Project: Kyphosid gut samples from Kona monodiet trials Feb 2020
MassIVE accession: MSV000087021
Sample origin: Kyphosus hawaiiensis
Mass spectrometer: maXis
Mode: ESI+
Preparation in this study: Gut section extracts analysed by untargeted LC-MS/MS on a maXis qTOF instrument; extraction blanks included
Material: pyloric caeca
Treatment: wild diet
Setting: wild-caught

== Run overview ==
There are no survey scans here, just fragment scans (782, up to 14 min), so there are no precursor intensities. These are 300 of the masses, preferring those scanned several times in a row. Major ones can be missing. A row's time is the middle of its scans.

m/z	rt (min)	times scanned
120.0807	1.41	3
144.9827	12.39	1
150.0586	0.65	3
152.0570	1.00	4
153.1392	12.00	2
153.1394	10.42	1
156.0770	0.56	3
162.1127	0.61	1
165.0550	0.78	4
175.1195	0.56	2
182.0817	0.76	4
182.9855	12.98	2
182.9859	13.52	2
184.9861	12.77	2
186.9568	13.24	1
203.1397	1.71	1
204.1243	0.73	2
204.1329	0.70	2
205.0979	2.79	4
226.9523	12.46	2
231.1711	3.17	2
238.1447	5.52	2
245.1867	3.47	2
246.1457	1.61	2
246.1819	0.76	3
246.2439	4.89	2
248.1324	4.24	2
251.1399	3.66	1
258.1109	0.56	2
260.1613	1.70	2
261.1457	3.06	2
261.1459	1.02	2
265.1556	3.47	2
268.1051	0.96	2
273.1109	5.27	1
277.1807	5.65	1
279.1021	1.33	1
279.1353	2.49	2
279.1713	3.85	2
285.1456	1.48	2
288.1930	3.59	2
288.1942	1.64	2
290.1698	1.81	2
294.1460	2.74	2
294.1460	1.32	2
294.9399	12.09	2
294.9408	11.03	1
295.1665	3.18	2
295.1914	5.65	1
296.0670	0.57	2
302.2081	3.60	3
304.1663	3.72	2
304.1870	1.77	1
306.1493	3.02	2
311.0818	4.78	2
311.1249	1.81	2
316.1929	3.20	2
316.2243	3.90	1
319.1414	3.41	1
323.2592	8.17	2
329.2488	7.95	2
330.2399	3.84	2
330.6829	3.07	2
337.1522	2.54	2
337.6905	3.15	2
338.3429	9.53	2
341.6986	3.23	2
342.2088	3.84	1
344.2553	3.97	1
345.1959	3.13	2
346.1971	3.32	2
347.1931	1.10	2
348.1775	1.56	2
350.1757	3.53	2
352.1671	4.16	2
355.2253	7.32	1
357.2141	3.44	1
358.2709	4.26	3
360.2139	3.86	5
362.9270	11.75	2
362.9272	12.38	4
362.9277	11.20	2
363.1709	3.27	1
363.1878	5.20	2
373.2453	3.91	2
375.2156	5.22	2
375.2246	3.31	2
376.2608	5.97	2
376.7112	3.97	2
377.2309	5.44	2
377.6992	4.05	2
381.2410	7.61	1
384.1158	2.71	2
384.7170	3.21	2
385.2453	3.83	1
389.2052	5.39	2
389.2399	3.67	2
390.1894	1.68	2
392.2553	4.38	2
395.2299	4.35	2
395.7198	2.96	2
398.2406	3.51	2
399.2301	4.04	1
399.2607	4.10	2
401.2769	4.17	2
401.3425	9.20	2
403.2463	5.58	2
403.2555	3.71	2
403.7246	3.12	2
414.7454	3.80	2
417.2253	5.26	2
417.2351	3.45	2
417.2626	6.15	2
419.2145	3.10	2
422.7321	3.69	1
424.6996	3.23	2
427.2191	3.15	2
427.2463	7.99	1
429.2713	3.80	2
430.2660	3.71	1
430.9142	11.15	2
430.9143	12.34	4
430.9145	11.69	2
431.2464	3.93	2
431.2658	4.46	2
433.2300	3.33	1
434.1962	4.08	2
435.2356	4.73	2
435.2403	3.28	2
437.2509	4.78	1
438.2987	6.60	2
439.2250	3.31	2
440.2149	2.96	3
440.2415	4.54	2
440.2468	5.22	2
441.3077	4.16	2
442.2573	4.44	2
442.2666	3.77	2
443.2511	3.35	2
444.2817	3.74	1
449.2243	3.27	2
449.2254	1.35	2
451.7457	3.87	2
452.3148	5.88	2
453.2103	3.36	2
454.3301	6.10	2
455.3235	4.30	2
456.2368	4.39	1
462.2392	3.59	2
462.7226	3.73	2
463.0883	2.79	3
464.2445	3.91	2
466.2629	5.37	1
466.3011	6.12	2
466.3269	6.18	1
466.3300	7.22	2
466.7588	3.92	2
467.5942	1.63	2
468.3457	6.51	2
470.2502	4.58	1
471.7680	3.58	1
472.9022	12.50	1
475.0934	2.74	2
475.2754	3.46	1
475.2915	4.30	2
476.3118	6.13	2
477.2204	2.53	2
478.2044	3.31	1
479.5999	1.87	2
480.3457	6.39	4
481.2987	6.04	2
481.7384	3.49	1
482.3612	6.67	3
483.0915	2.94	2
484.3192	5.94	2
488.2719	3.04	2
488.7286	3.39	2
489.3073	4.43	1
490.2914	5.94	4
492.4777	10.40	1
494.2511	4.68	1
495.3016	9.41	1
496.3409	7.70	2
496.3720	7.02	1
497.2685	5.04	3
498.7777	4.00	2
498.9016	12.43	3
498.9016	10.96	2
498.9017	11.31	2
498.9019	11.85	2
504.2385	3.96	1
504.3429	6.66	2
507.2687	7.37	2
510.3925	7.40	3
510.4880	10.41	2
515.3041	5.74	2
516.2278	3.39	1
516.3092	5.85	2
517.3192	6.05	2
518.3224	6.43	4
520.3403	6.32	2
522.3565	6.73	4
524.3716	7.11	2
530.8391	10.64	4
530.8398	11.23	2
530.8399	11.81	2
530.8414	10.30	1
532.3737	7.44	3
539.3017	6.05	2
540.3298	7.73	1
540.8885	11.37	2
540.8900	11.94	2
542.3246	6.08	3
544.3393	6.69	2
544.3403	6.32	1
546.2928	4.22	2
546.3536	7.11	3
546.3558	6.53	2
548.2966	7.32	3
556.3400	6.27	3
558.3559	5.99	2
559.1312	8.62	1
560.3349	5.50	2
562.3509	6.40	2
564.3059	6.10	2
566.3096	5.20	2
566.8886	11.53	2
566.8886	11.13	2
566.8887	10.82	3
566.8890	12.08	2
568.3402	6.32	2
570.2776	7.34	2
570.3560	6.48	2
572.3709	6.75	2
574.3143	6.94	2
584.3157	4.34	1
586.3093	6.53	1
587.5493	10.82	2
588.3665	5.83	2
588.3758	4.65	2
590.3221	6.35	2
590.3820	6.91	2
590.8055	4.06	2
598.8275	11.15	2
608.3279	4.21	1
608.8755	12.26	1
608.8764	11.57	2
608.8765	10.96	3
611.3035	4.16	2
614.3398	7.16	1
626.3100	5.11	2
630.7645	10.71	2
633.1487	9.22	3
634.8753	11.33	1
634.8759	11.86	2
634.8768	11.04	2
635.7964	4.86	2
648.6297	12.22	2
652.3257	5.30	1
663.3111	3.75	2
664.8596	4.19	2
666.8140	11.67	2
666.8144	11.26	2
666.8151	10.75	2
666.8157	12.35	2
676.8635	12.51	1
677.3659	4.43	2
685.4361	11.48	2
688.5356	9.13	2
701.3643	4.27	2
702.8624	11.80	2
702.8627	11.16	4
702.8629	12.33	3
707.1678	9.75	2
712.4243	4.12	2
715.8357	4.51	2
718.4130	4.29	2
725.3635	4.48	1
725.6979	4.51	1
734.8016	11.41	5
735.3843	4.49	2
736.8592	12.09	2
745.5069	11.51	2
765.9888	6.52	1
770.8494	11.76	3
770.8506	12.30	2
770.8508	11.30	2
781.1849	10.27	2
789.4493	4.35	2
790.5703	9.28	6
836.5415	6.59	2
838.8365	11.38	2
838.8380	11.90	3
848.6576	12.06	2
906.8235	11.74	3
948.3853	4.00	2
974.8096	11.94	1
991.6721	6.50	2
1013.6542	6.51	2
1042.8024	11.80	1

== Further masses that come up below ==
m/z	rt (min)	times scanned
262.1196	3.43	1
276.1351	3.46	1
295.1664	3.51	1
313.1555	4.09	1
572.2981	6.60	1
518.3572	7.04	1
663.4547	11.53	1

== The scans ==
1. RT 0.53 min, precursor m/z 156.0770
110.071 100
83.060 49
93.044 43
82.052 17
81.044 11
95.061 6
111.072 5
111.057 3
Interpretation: histidine, C6H9N3O2, [M+H]+, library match (level 2). SMILES NC(Cc1cnc[nH]1)C(=O)O. Class: Carboxylic acids and derivatives.
Peaks:
m/z 110.071 C5H8N3+ histidine immonium
m/z 95.061 C5H7N2+ loss of CH3NO2
m/z 93.044 C5H5N2+ loss of CH5NO2
m/z 83.060 C4H7N2+ (piece *Cc1cnc[nH]1)
m/z 81.044 C4H5N2+ (piece *Cc1cnc[nH]1)

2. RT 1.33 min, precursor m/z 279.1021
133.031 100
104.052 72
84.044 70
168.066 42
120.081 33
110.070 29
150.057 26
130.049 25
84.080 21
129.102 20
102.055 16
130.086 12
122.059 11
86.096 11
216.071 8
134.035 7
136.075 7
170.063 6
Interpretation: Likely gamma-Glutamylmethionine, CSCCC(NC(=O)CCC(N)C(=O)O)C(=O)O (C10H18N2O5S, [M+H]+). Estimated probability 0.76.
Structure candidates for C10H18N2O5S [M+H]+, most likely first:
gamma-Glutamylmethionine, CSCCC(NC(=O)CCC(N)C(=O)O)C(=O)O (0.76)
other (0.24)
Peaks:
m/z 170.063 C8H12NOS+ loss of C2H7NO4
m/z 168.066 C8H10NO3+
m/z 150.057 C5H12NO2S+ (piece *NC(CCSC)C(=O)O)
m/z 136.075 C8H10NO+
m/z 133.031 C5H9O2S+ (piece *C(CCSC)C(=O)O)
m/z 130.086 C6H12NO2+ loss of C4H7NO3S
m/z 130.049 C5H8NO3+ (piece *C(=O)CCC(N)C(=O)O)
m/z 122.059 C7H8NO+
m/z 104.052 C4H10NS+ loss of C6H9NO5
m/z 102.055 C4H8NO2+ (piece *CCC(N)C(=O)O)
m/z 86.096 C5H12N+ loss of C5H7NO5S
m/z 84.080 C5H10N+ loss of C5H9NO5S
m/z 84.044 C4H6NO+ loss of C6H13NO4S

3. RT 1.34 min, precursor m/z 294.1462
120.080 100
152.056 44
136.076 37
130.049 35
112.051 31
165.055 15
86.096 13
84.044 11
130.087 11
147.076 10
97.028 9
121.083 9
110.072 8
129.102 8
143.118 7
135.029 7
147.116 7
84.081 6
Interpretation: Likely Phe-Gln, NC(=O)CCC(NC(=O)C(N)Cc1ccccc1)C(=O)O or a close isomer (C14H19N3O4, [M+H]+). Estimated probability 0.80. Class: Carboxylic acids and derivatives.
Peaks:
m/z 165.055 C9H9O3+ loss of C5H11N3O
m/z 147.076 C5H11N2O3+ loss of C9H9NO
m/z 143.118 C7H15N2O+ loss of C7H5NO3
m/z 136.076 C8H10NO+ loss of C6H10N2O3
m/z 130.049 C5H8NO3+ loss of C9H12N2O
m/z 112.051 C4H6N3O+ loss of C10H14O3
m/z 97.028 C5H5O2+ loss of C9H15N3O2
m/z 86.096 C5H12N+
m/z 84.081 C5H10N+
m/z 84.044 C4H6NO+

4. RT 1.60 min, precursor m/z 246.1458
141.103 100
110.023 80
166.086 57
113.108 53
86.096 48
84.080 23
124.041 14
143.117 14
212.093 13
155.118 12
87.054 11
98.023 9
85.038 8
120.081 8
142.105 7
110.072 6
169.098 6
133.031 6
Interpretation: Tentatively Asn-Leu, CC(C)CC(NC(=O)C(N)CC(N)=O)C(=O)O or a related isomer (C10H19N3O4, [M+H]+). Estimated probability 0.64. Class: Carboxylic acids and derivatives.
Peaks:
m/z 169.098 C8H13N2O2+ loss of C2H7NO2
m/z 166.086 C9H12NO2+
m/z 155.118 C8H15N2O+ loss of C2H5NO3
m/z 143.117 C7H15N2O+ loss of C3H5NO3
m/z 141.103 C7H13N2O+ loss of C3H7NO3
m/z 113.108 C6H13N2+ loss of C4H7NO4
m/z 110.023 C5H4NO2+
m/z 98.023 C4H4NO2+ loss of C6H16N2O2
m/z 86.096 C5H12N+ loss of C5H8N2O4
m/z 84.080 C5H10N+ loss of C5H10N2O4

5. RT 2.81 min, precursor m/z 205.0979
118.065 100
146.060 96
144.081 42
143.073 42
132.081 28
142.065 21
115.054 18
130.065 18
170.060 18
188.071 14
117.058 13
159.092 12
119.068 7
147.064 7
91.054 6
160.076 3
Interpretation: [M+H]+, C11H12N2O2, NC(Cc1c[nH]c2ccccc12)C(=O)O, Tryptophan [level 2]. Class: Indoles and derivatives.
Peaks:
m/z 188.071 C11H10NO2+ loss of NH3
m/z 170.060 C11H8NO+ loss of H2O + NH3
m/z 159.092 C10H11N2+ tryptophan immonium
m/z 146.060 C9H8NO+ loss of C2H5NO
m/z 144.081 C10H10N+ loss of CH3NO2
m/z 143.073 C10H9N+•
m/z 142.065 C10H8N+ loss of CH5NO2
m/z 132.081 C9H10N+ (piece *Cc1c[nH]c2ccccc12)
m/z 130.065 C9H8N+ indolylmethyl (quinolinium)
m/z 118.065 C8H8N+ (piece *c1c[nH]c2ccccc12)
m/z 117.058 C8H7N+•
m/z 115.054 C9H7+ loss of C2H6N2O2
m/z 91.054 C7H7+ loss of C4H6N2O2

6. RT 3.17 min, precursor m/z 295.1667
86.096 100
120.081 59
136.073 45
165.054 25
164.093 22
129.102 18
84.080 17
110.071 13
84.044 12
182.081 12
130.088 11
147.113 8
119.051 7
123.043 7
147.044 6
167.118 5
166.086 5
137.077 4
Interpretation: Tentatively H-Leu-Tyr-OH, CC(C)CC(N)C(=O)NC(Cc1ccc(O)cc1)C(=O)O or a related isomer (C15H22N2O4, [M+H]+). Estimated probability 0.54. Class: Carboxylic acids and derivatives.
Peaks:
m/z 182.081 C9H12NO3+ loss of C6H11NO
m/z 167.118 C9H15N2O+ loss of C6H8O3
m/z 166.086 C9H12NO2+ loss of C6H11NO2
m/z 165.054 C9H9O3+ loss of C6H14N2O
m/z 164.093 C9H12N2O+•
m/z 147.113 C6H15N2O2+ loss of C9H8O2
m/z 147.044 C9H7O2+ loss of C6H16N2O2
m/z 86.096 C5H12N+
m/z 84.080 C5H10N+
m/z 84.044 C4H6NO+

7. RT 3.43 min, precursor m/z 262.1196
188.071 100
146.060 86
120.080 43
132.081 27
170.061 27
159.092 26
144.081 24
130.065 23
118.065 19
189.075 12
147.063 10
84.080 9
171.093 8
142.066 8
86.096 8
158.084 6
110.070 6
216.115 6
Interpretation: Likely Glycyl-tryptophan, NCC(=O)NC(Cc1c[nH]c2ccccc12)C(=O)O or a close isomer (C13H15N3O3, [M+H]+). Estimated probability 0.71. Class: Carboxylic acids and derivatives.
Peaks:
m/z 188.071 C11H10NO2+ loss of C2H6N2O
m/z 170.061 C11H8NO+ loss of C2H8N2O2
m/z 159.092 C10H11N2+ loss of C3H5NO3
m/z 146.060 C9H8NO+ loss of C4H8N2O2
m/z 144.081 C10H10N+ loss of C3H6N2O3
m/z 132.081 C9H10N+ loss of C4H6N2O3
m/z 130.065 C9H8N+ loss of C4H8N2O3
m/z 118.065 C8H8N+ loss of C5H8N2O3
m/z 86.096 C5H12N+ loss of C8H4N2O3
m/z 84.080 C5H10N+ loss of C8H6N2O3

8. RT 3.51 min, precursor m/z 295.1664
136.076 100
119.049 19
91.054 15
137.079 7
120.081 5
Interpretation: Neutral formula C15H22N2O4 ([M+H]+); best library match H-Tyr-Leu-OH, SMILES CC(C)CC(NC(=O)C(N)Cc1ccc(O)cc1)C(=O)O. The spectrum does not separate it from H-Tyr-Ile-OH (CCC(C)C(NC(=O)C(N)Cc1ccc(O)cc1)C(=O)O). (Carboxylic acids and derivatives).
Peaks:
m/z 136.076 C8H10NO+ loss of C7H13NO3
m/z 119.049 C8H7O+ loss of C7H16N2O3
m/z 91.054 C7H7+

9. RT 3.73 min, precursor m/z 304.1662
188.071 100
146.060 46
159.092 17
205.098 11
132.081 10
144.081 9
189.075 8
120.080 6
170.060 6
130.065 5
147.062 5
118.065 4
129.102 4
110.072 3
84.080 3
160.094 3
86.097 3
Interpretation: Tentatively Val-trp, CC(C)C(N)C(=O)NC(Cc1c[nH]c2ccccc12)C(=O)O or a related isomer (C16H21N3O3, [M+H]+). Estimated probability 0.62.
Peaks:
m/z 188.071 C11H10NO2+ loss of C5H12N2O
m/z 170.060 C11H8NO+ loss of C5H14N2O2
m/z 159.092 C10H11N2+ loss of C6H11NO3
m/z 146.060 C9H8NO+ loss of C7H14N2O2
m/z 144.081 C10H10N+ loss of C6H12N2O3
m/z 132.081 C9H10N+ loss of C7H12N2O3
m/z 130.065 C9H8N+ loss of C7H14N2O3
m/z 118.065 C8H8N+ loss of C8H14N2O3

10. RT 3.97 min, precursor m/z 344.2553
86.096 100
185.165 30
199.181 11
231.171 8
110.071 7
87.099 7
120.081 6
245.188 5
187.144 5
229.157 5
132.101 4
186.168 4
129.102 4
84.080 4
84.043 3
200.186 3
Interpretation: Tentatively Val-Leu-Ile, CCC(C)C(NC(=O)C(CC(C)C)NC(=O)C(N)C(C)C)C(=O)O or a related isomer (C17H33N3O4, [M+H]+). Estimated probability 0.50. Class: Polypeptides.
Peaks:
m/z 231.171 C11H23N2O3+ loss of C6H11NO
m/z 229.157 C16H21O+
m/z 199.181 C11H23N2O+ loss of C6H11NO3
m/z 187.144 C9H19N2O2+ loss of C8H15NO2
m/z 185.165 C10H21N2O+ loss of C7H13NO3
m/z 132.101 C6H14NO2+
m/z 110.071 C5H8N3+
m/z 86.096 C5H12N+

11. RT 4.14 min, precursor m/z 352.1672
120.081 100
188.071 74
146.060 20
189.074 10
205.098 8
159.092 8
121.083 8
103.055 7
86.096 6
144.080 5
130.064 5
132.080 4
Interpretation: Level 2: H-phe-trp-oh | C20H21N3O3 | [M+H]+ | NC(Cc1ccccc1)C(=O)NC(Cc1c[nH]c2ccccc12)C(=O)O.
Peaks:
m/z 205.098 C11H13N2O2+ (piece *NC(Cc1c[nH]c2ccccc12)C(=O)O)
m/z 188.071 C11H10NO2+ (piece *C(Cc1c[nH]c2ccccc12)C(=O)O)
m/z 146.060 C9H8NO+
m/z 144.080 C10H10N+
m/z 132.080 C9H10N+ (piece *Cc1c[nH]c2ccccc12)
m/z 130.064 C9H8N+ indolylmethyl (quinolinium)
m/z 103.055 C8H7+
m/z 86.096 C5H12N+

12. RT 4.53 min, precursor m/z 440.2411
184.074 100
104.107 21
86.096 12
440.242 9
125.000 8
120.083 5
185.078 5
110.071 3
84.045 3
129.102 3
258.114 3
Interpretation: [M+H]+ of PC 11:0, C19H38NO8P. Estimated probability 0.94.
Peaks:
m/z 440.242 precursor
m/z 184.074 C5H15NO4P+
m/z 125.000 C2H6O4P+
m/z 104.107 C5H14NO+
m/z 86.096 C5H12N+

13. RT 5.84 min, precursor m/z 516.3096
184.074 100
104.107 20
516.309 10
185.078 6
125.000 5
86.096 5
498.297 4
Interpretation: Level 3: LPC 18:4 | C26H46NO7P | [M+H]+.
Peaks:
m/z 516.309 precursor
m/z 184.074 C5H15NO4P+
m/z 125.000 C2H6O4P+
m/z 104.107 C5H14NO+
m/z 86.096 C5H12N+

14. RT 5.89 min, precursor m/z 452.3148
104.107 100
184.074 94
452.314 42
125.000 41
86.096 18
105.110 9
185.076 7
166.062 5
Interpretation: Tentatively the lipid LPC O-14:1 (C22H46NO6P, [M+H]+). Estimated probability 0.57.
Peaks:
m/z 452.314 precursor
m/z 184.074 C5H15NO4P+
m/z 166.062 C5H13NO3P+
m/z 125.000 C2H6O4P+
m/z 104.107 C5H14NO+
m/z 86.096 C5H12N+

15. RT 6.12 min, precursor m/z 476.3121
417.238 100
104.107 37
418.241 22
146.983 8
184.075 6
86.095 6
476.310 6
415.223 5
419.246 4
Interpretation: Likely the lipid LPC O-14:0 (C22H48NO6P, [M+Na]+). Estimated probability 0.80.
Peaks:
m/z 476.310 precursor
m/z 417.238 C19H39NaO6P+ loss of C3H9N
m/z 104.107 C5H14NO+

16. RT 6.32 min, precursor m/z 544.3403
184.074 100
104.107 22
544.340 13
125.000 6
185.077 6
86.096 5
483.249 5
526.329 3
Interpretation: lysophosphatidylcholine; LPC 20:4; C28H50NO7P; [M+H]+.
Peaks:
m/z 544.340 precursor
m/z 184.074 C5H15NO4P+
m/z 125.000 C2H6O4P+
m/z 104.107 C5H14NO+
m/z 86.096 C5H12N+

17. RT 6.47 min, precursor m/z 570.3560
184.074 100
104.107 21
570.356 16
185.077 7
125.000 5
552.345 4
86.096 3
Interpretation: lysophosphatidylcholine; LPC 22:5; C30H52NO7P; [M+H]+.
Peaks:
m/z 570.356 precursor
m/z 184.074 C5H15NO4P+
m/z 125.000 C2H6O4P+
m/z 104.107 C5H14NO+

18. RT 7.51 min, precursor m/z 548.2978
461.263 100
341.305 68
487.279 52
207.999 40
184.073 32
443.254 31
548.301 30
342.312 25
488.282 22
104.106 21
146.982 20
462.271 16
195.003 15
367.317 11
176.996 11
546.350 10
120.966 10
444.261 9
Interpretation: Tentatively the lipid LPS 18:0 (C24H48NO9P, [M+Na]+). Estimated probability 0.64.
Peaks:
m/z 548.301 precursor
m/z 487.279 C23H45NaO7P+ loss of CH3NO2
m/z 367.317 C21H44NaO3+ loss of C3H4NO6P
m/z 342.312 C22H41NNa+
m/z 341.305 C21H41O3+
m/z 207.999 C3H8NNaO6P+
m/z 195.003 C3H9NaO6P+
m/z 146.982 C2H5NaO4P+
m/z 104.106 C5H14NO+

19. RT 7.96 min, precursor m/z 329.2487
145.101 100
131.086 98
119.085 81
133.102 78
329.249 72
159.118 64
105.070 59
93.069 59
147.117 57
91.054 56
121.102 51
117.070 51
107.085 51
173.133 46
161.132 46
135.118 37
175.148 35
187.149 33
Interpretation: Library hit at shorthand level: FA 22:6 | C22H32O2 | [M+H]+.
Peaks:
m/z 329.249 precursor
m/z 175.148 C13H19+ loss of C9H14O2
m/z 161.132 C12H17+ loss of C10H16O2
m/z 147.117 C11H15+ loss of C11H18O2
m/z 145.101 C11H13+ loss of C11H20O2
m/z 135.118 C10H15+ loss of C12H18O2
m/z 133.102 C10H13+ loss of C12H20O2
m/z 131.086 C10H11+ loss of C12H22O2
m/z 121.102 C9H13+
m/z 119.085 C9H11+
m/z 117.070 C9H9+
m/z 107.085 C8H11+
m/z 105.070 C8H9+
m/z 93.069 C7H9+
m/z 91.054 C7H7+

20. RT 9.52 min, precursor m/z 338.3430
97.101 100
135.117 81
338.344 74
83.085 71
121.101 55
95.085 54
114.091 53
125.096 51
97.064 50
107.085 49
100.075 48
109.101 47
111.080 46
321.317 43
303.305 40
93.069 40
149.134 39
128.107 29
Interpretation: C22H43NO, [M+H]+: FA 22:1 amide or an isomer (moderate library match). (fatty acid amide).
Peaks:
m/z 338.344 precursor
m/z 303.305 C22H39+ loss of H2O + NH3
m/z 135.117 C10H15+
m/z 128.107 C7H14NO+
m/z 125.096 C8H13O+
m/z 121.101 C9H13+
m/z 114.091 C6H12NO+
m/z 111.080 C7H11O+
m/z 109.101 C8H13+
m/z 107.085 C8H11+
m/z 100.075 C5H10NO+
m/z 97.101 C7H13+
m/z 97.064 C6H9O+
m/z 95.085 C7H11+
m/z 93.069 C7H9+
m/z 83.085 C6H11+

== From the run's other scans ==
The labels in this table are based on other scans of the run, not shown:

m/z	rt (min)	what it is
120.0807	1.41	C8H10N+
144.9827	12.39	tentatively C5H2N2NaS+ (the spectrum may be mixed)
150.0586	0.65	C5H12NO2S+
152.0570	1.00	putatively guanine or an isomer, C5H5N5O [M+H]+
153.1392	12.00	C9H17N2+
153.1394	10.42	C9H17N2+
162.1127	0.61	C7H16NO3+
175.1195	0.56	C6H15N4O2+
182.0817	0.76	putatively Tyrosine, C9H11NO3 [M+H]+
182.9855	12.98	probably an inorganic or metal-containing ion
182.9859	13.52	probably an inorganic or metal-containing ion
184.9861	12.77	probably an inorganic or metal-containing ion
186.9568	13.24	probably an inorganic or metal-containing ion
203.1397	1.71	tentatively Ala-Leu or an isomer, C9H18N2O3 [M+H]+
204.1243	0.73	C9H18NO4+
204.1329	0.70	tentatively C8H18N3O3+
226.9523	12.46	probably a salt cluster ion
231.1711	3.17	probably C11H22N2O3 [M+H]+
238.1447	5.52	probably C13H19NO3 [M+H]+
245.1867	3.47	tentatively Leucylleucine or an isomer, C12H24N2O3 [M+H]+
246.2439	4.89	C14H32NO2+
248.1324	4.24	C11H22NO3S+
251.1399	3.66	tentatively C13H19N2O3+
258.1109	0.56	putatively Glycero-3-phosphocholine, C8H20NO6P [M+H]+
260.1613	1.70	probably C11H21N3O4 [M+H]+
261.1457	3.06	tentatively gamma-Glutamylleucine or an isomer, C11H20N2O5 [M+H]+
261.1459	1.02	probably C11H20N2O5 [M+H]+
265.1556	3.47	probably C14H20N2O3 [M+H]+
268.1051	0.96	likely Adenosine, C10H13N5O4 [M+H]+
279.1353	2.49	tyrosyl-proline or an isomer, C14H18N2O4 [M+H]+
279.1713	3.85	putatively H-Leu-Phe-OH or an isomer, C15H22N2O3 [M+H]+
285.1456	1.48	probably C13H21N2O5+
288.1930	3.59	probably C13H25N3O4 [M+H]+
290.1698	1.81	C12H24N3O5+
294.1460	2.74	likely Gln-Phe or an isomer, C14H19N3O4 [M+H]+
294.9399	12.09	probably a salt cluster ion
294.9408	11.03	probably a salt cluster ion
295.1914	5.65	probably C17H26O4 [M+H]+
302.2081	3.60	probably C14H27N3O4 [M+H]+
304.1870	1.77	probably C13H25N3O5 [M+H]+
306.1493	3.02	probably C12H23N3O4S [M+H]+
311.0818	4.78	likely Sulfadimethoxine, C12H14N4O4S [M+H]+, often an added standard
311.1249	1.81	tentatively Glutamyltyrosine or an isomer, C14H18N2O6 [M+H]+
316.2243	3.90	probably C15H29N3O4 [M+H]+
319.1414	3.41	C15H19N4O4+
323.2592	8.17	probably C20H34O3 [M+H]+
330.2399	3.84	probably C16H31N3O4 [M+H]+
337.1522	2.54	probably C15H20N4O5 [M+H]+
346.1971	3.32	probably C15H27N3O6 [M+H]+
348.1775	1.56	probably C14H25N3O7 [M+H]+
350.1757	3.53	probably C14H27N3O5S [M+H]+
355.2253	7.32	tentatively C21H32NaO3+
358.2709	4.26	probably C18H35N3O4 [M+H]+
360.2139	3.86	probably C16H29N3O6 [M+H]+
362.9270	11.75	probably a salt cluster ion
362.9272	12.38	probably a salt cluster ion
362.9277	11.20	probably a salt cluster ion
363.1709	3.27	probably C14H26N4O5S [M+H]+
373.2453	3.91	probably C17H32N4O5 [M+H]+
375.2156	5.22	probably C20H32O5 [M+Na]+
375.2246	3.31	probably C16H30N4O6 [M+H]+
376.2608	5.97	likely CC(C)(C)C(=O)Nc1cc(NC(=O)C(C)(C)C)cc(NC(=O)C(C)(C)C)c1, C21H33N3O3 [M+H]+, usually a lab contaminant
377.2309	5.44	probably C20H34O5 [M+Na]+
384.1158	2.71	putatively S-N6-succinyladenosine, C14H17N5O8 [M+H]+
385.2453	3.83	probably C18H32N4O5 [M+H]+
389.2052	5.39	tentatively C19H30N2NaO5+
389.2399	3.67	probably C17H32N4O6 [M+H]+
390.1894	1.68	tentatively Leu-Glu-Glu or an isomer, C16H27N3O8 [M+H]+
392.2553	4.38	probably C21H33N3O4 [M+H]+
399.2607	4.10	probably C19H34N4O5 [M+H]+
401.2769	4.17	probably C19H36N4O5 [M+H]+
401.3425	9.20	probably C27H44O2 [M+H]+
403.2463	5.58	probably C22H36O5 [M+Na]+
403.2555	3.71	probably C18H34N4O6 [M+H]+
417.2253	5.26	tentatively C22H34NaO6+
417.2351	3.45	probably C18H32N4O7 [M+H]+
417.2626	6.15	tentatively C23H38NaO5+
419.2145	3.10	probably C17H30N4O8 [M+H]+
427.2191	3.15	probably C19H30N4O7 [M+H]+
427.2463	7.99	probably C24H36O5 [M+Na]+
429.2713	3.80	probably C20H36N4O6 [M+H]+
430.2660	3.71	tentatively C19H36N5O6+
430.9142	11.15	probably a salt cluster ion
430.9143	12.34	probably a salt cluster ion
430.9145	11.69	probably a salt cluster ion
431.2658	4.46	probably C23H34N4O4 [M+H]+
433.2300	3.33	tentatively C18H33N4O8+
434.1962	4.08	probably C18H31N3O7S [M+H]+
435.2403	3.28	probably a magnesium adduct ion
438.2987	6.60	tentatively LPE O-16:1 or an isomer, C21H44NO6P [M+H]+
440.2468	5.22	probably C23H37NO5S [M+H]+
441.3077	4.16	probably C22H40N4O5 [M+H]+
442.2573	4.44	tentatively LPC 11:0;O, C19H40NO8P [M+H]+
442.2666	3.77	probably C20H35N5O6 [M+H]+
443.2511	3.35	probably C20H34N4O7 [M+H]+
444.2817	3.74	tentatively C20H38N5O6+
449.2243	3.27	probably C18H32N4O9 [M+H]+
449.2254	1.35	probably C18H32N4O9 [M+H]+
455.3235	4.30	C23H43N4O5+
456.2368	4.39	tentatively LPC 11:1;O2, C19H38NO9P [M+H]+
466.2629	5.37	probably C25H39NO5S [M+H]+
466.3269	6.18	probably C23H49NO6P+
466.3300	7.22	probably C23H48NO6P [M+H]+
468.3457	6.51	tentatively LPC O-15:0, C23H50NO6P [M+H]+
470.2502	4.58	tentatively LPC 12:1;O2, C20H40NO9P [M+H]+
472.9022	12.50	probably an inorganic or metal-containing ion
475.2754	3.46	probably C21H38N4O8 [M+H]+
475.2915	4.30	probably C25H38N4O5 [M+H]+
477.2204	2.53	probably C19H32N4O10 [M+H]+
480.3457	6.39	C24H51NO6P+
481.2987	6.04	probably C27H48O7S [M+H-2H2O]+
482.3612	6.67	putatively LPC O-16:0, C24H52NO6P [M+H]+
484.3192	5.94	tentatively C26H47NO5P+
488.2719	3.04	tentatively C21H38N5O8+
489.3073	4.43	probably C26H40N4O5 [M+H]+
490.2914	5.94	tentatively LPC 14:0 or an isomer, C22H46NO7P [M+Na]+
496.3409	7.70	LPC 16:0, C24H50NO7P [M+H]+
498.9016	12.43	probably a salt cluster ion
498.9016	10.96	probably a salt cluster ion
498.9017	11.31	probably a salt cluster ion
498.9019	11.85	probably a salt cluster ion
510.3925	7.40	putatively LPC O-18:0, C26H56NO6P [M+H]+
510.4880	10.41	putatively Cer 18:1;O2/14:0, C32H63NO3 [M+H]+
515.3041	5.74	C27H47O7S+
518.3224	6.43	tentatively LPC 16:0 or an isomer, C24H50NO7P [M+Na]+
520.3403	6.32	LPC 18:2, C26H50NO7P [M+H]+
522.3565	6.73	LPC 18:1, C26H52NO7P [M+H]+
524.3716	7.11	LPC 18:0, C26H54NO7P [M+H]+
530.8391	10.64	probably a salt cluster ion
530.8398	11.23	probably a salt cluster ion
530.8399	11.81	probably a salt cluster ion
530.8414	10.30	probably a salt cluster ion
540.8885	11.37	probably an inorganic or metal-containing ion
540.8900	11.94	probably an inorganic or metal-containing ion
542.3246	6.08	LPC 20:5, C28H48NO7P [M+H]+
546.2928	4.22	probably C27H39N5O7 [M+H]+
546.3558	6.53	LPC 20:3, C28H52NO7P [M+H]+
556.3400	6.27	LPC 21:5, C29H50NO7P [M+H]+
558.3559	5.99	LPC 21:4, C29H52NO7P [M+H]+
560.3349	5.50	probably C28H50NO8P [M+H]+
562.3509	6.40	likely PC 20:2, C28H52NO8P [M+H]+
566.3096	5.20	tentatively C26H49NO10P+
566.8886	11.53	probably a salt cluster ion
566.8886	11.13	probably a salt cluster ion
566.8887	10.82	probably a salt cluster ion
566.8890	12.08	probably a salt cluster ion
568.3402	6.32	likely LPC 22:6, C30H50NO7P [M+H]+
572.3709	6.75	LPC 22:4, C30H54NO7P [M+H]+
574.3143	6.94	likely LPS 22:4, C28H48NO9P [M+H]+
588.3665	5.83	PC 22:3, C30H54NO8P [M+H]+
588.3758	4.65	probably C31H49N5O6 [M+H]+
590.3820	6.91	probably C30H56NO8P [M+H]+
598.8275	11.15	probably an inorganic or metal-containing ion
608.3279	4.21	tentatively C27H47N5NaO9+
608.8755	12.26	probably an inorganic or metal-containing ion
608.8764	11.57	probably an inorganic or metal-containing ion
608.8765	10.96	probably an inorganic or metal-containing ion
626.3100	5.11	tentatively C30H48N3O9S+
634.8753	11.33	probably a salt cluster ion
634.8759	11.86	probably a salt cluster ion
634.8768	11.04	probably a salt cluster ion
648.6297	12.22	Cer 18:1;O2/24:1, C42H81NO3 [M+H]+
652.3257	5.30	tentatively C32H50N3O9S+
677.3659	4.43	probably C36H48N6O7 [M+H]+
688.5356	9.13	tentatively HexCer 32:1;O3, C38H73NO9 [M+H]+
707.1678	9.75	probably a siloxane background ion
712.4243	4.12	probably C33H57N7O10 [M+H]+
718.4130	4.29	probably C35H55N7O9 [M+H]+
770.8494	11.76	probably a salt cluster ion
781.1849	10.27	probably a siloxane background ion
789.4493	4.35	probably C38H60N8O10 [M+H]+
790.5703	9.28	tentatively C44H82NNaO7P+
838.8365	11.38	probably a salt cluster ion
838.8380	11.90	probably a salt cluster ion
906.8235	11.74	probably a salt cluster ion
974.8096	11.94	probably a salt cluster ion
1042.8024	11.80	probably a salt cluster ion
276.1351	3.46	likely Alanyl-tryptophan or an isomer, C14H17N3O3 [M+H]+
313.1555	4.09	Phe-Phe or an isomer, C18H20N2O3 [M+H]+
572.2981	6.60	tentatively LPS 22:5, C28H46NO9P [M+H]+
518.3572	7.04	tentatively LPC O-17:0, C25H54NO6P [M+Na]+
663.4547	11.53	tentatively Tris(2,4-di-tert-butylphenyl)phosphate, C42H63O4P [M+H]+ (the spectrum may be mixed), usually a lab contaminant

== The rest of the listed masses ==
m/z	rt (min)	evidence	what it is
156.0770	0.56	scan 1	putatively histidine, C6H9N3O2 [M+H]+
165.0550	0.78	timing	probably [M+H-NH3]+ of the molecule that gives 182.0817 (putatively Tyrosine)
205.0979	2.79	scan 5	putatively Tryptophan, C11H12N2O2 [M+H]+
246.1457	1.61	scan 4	tentatively Asn-Leu or an isomer, C10H19N3O4 [M+H]+
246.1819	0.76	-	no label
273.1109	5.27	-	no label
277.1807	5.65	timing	probably [M+H-H2O]+ of the molecule that gives 295.1914 (C17H26O4)
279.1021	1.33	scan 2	likely gamma-Glutamylmethionine, C10H18N2O5S [M+H]+
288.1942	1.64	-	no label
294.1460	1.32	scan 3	likely Phe-Gln or an isomer, C14H19N3O4 [M+H]+
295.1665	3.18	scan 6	tentatively H-Leu-Tyr-OH or an isomer, C15H22N2O4 [M+H]+
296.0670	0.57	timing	probably [M+K]+ of the molecule that gives 258.1109 (putatively Glycero-3-phosphocholine)
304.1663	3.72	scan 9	tentatively Val-trp or an isomer, C16H21N3O3 [M+H]+
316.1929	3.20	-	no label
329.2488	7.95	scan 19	putatively FA 22:6, C22H32O2 [M+H]+
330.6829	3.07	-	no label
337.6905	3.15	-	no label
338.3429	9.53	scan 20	tentatively FA 22:1 amide or an isomer, C22H43NO [M+H]+, usually a lab contaminant
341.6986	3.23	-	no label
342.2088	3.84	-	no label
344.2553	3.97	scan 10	tentatively Val-Leu-Ile or an isomer, C17H33N3O4 [M+H]+
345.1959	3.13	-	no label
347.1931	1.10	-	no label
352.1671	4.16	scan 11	putatively H-phe-trp-oh, C20H21N3O3 [M+H]+
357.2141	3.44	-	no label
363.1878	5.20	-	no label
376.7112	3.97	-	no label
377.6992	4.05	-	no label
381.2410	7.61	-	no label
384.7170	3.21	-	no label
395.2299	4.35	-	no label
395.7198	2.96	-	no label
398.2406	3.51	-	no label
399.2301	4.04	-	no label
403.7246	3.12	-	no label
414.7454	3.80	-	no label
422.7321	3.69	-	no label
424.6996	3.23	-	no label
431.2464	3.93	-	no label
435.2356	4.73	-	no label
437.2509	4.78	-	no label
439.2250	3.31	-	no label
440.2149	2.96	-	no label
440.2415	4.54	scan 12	PC 11:0, C19H38NO8P [M+H]+
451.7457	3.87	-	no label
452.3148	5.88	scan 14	tentatively LPC O-14:1, C22H46NO6P [M+H]+
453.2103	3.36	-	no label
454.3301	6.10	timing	probably [M+H]+ of the molecule that gives 476.3118 (likely LPC O-14:0)
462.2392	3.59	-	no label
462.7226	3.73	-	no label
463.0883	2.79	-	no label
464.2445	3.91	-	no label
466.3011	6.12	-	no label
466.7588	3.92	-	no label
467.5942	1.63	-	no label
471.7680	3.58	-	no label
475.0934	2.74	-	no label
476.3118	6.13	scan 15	likely LPC O-14:0, C22H48NO6P [M+Na]+
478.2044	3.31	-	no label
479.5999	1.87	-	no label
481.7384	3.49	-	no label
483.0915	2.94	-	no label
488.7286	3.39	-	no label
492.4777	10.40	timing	probably [M+H-H2O]+ of the molecule that gives 510.4880 (putatively Cer 18:1;O2/14:0)
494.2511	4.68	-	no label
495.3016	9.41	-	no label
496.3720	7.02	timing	probably [M+H]+ of the molecule that gives 518.3572 (tentatively LPC O-17:0)
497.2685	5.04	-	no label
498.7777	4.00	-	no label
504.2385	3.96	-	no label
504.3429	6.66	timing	probably [M+Na]+ of the molecule that gives 482.3612 (putatively LPC O-16:0)
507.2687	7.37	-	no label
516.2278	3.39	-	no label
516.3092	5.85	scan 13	LPC 18:4, C26H46NO7P [M+H]+
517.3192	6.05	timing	probably [M+H]+ of the molecule that gives 481.2987 (C27H48O7S)
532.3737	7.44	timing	probably [M+Na]+ of the molecule that gives 510.3925 (putatively LPC O-18:0)
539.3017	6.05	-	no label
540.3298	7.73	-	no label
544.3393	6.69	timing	probably [M+Na]+ of the molecule that gives 522.3565 (LPC 18:1)
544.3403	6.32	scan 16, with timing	LPC 20:4, C28H50NO7P [M+H]+, though it may just be [M+H-H2O]+ of the molecule that gives 562.3509 (likely PC 20:2)
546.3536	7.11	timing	probably [M+Na]+ of the molecule that gives 524.3716 (LPC 18:0)
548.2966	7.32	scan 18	tentatively LPS 18:0, C24H48NO9P [M+Na]+
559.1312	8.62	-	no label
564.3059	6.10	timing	probably [M+Na]+ of the molecule that gives 542.3246 (LPC 20:5)
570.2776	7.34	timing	probably [M+2Na-H]+ of the molecule that gives 548.2966 (tentatively LPS 18:0)
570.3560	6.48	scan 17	LPC 22:5, C30H52NO7P [M+H]+
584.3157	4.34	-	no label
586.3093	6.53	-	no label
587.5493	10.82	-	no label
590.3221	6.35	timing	probably [M+Na]+ of the molecule that gives 568.3402 (likely LPC 22:6)
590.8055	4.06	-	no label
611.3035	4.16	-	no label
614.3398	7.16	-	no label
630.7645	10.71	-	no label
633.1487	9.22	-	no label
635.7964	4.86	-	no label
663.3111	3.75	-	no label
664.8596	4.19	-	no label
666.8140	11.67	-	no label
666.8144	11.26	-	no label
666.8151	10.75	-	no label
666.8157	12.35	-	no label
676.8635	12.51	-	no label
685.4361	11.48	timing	probably [M+Na]+ of the molecule that gives 663.4547 (tentatively Tris(2,4-di-tert-butylphenyl)phosphate), usually a lab contaminant
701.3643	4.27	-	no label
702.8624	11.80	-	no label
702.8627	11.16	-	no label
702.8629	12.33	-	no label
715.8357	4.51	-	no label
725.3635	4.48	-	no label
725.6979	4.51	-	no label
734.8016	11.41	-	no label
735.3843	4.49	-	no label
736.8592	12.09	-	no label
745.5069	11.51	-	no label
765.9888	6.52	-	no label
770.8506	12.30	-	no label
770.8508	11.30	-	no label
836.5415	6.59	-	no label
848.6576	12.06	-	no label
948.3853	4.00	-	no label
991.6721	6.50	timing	probably [2M+H]+ of the molecule that gives 518.3224 (tentatively LPC 16:0 or an isomer)
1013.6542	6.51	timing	probably [2M+Na]+ of the molecule that gives 518.3224 (tentatively LPC 16:0 or an isomer)
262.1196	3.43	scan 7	likely Glycyl-tryptophan or an isomer, C13H15N3O3 [M+H]+
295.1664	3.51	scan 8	putatively H-Tyr-Leu-OH or an isomer, C15H22N2O4 [M+H]+

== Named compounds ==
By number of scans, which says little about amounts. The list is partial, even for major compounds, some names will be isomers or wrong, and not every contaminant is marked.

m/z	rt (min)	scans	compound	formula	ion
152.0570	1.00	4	putatively guanine or an isomer	C5H5N5O	[M+H]+
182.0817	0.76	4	putatively Tyrosine	C9H11NO3	[M+H]+
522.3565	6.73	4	LPC 18:1	C26H52NO7P	[M+H]+
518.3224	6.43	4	tentatively LPC 16:0 or an isomer	C24H50NO7P	[M+Na]+
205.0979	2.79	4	putatively Tryptophan	C11H12N2O2	[M+H]+
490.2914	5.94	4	tentatively LPC 14:0 or an isomer	C22H46NO7P	[M+Na]+
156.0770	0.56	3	putatively histidine	C6H9N3O2	[M+H]+
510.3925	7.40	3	putatively LPC O-18:0	C26H56NO6P	[M+H]+
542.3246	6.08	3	LPC 20:5	C28H48NO7P	[M+H]+
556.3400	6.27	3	LPC 21:5	C29H50NO7P	[M+H]+
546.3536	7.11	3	LPC 18:0	C26H54NO7P	probably [M+Na]+
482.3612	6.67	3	putatively LPC O-16:0	C24H52NO6P	[M+H]+
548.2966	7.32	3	tentatively LPS 18:0	C24H48NO9P	[M+Na]+
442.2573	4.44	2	tentatively LPC 11:0;O	C19H40NO8P	[M+H]+
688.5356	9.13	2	tentatively HexCer 32:1;O3	C38H73NO9	[M+H]+
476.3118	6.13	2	likely LPC O-14:0	C22H48NO6P	[M+Na]+
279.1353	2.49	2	tyrosyl-proline or an isomer	C14H18N2O4	[M+H]+
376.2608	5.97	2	likely CC(C)(C)C(=O)Nc1cc(NC(=O)C(C)(C)C)cc(NC(=O)C(C)(C)C)c1, usually a lab contaminant	C21H33N3O3	[M+H]+
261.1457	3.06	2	tentatively gamma-Glutamylleucine or an isomer	C11H20N2O5	[M+H]+
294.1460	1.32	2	likely Phe-Gln or an isomer	C14H19N3O4	[M+H]+
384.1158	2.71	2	putatively S-N6-succinyladenosine	C14H17N5O8	[M+H]+
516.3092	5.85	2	LPC 18:4	C26H46NO7P	[M+H]+
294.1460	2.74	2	likely Gln-Phe or an isomer	C14H19N3O4	[M+H]+
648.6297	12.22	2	Cer 18:1;O2/24:1	C42H81NO3	[M+H]+
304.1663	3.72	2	tentatively Val-trp or an isomer	C16H21N3O3	[M+H]+
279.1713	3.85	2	putatively H-Leu-Phe-OH or an isomer	C15H22N2O3	[M+H]+
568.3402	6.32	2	likely LPC 22:6	C30H50NO7P	[M+H]+
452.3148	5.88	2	tentatively LPC O-14:1	C22H46NO6P	[M+H]+
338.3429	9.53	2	tentatively FA 22:1 amide or an isomer, usually a lab contaminant	C22H43NO	[M+H]+
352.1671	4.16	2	putatively H-phe-trp-oh	C20H21N3O3	[M+H]+
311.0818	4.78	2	likely Sulfadimethoxine, often an added standard	C12H14N4O4S	[M+H]+
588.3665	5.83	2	PC 22:3	C30H54NO8P	[M+H]+
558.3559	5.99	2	LPC 21:4	C29H52NO7P	[M+H]+
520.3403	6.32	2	LPC 18:2	C26H50NO7P	[M+H]+
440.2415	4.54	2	PC 11:0	C19H38NO8P	[M+H]+
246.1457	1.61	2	tentatively Asn-Leu or an isomer	C10H19N3O4	[M+H]+
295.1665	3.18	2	tentatively H-Leu-Tyr-OH or an isomer	C15H22N2O4	[M+H]+
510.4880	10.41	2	putatively Cer 18:1;O2/14:0	C32H63NO3	[M+H]+
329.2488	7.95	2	putatively FA 22:6	C22H32O2	[M+H]+
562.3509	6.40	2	likely PC 20:2	C28H52NO8P	[M+H]+
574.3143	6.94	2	likely LPS 22:4	C28H48NO9P	[M+H]+
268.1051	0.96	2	likely Adenosine	C10H13N5O4	[M+H]+
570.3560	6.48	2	LPC 22:5	C30H52NO7P	[M+H]+
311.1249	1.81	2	tentatively Glutamyltyrosine or an isomer	C14H18N2O6	[M+H]+
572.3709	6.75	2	LPC 22:4	C30H54NO7P	[M+H]+
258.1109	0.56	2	putatively Glycero-3-phosphocholine	C8H20NO6P	[M+H]+
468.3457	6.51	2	tentatively LPC O-15:0	C23H50NO6P	[M+H]+
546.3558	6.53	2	LPC 20:3	C28H52NO7P	[M+H]+
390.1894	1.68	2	tentatively Leu-Glu-Glu or an isomer	C16H27N3O8	[M+H]+
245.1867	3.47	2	tentatively Leucylleucine or an isomer	C12H24N2O3	[M+H]+
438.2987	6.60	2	tentatively LPE O-16:1 or an isomer	C21H44NO6P	[M+H]+
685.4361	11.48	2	tentatively Tris(2,4-di-tert-butylphenyl)phosphate (the spectrum may be mixed), usually a lab contaminant	C42H63O4P	probably [M+Na]+
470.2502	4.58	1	tentatively LPC 12:1;O2	C20H40NO9P	[M+H]+
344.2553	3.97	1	tentatively Val-Leu-Ile or an isomer	C17H33N3O4	[M+H]+
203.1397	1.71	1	tentatively Ala-Leu or an isomer	C9H18N2O3	[M+H]+
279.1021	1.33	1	likely gamma-Glutamylmethionine	C10H18N2O5S	[M+H]+
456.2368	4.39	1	tentatively LPC 11:1;O2	C19H38NO9P	[M+H]+
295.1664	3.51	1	putatively H-Tyr-Leu-OH or an isomer	C15H22N2O4	[M+H]+
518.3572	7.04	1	tentatively LPC O-17:0	C25H54NO6P	[M+Na]+
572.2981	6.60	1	tentatively LPS 22:5	C28H46NO9P	[M+H]+
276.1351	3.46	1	likely Alanyl-tryptophan or an isomer	C14H17N3O3	[M+H]+
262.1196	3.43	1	likely Glycyl-tryptophan or an isomer	C13H15N3O3	[M+H]+
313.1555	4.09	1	Phe-Phe or an isomer	C18H20N2O3	[M+H]+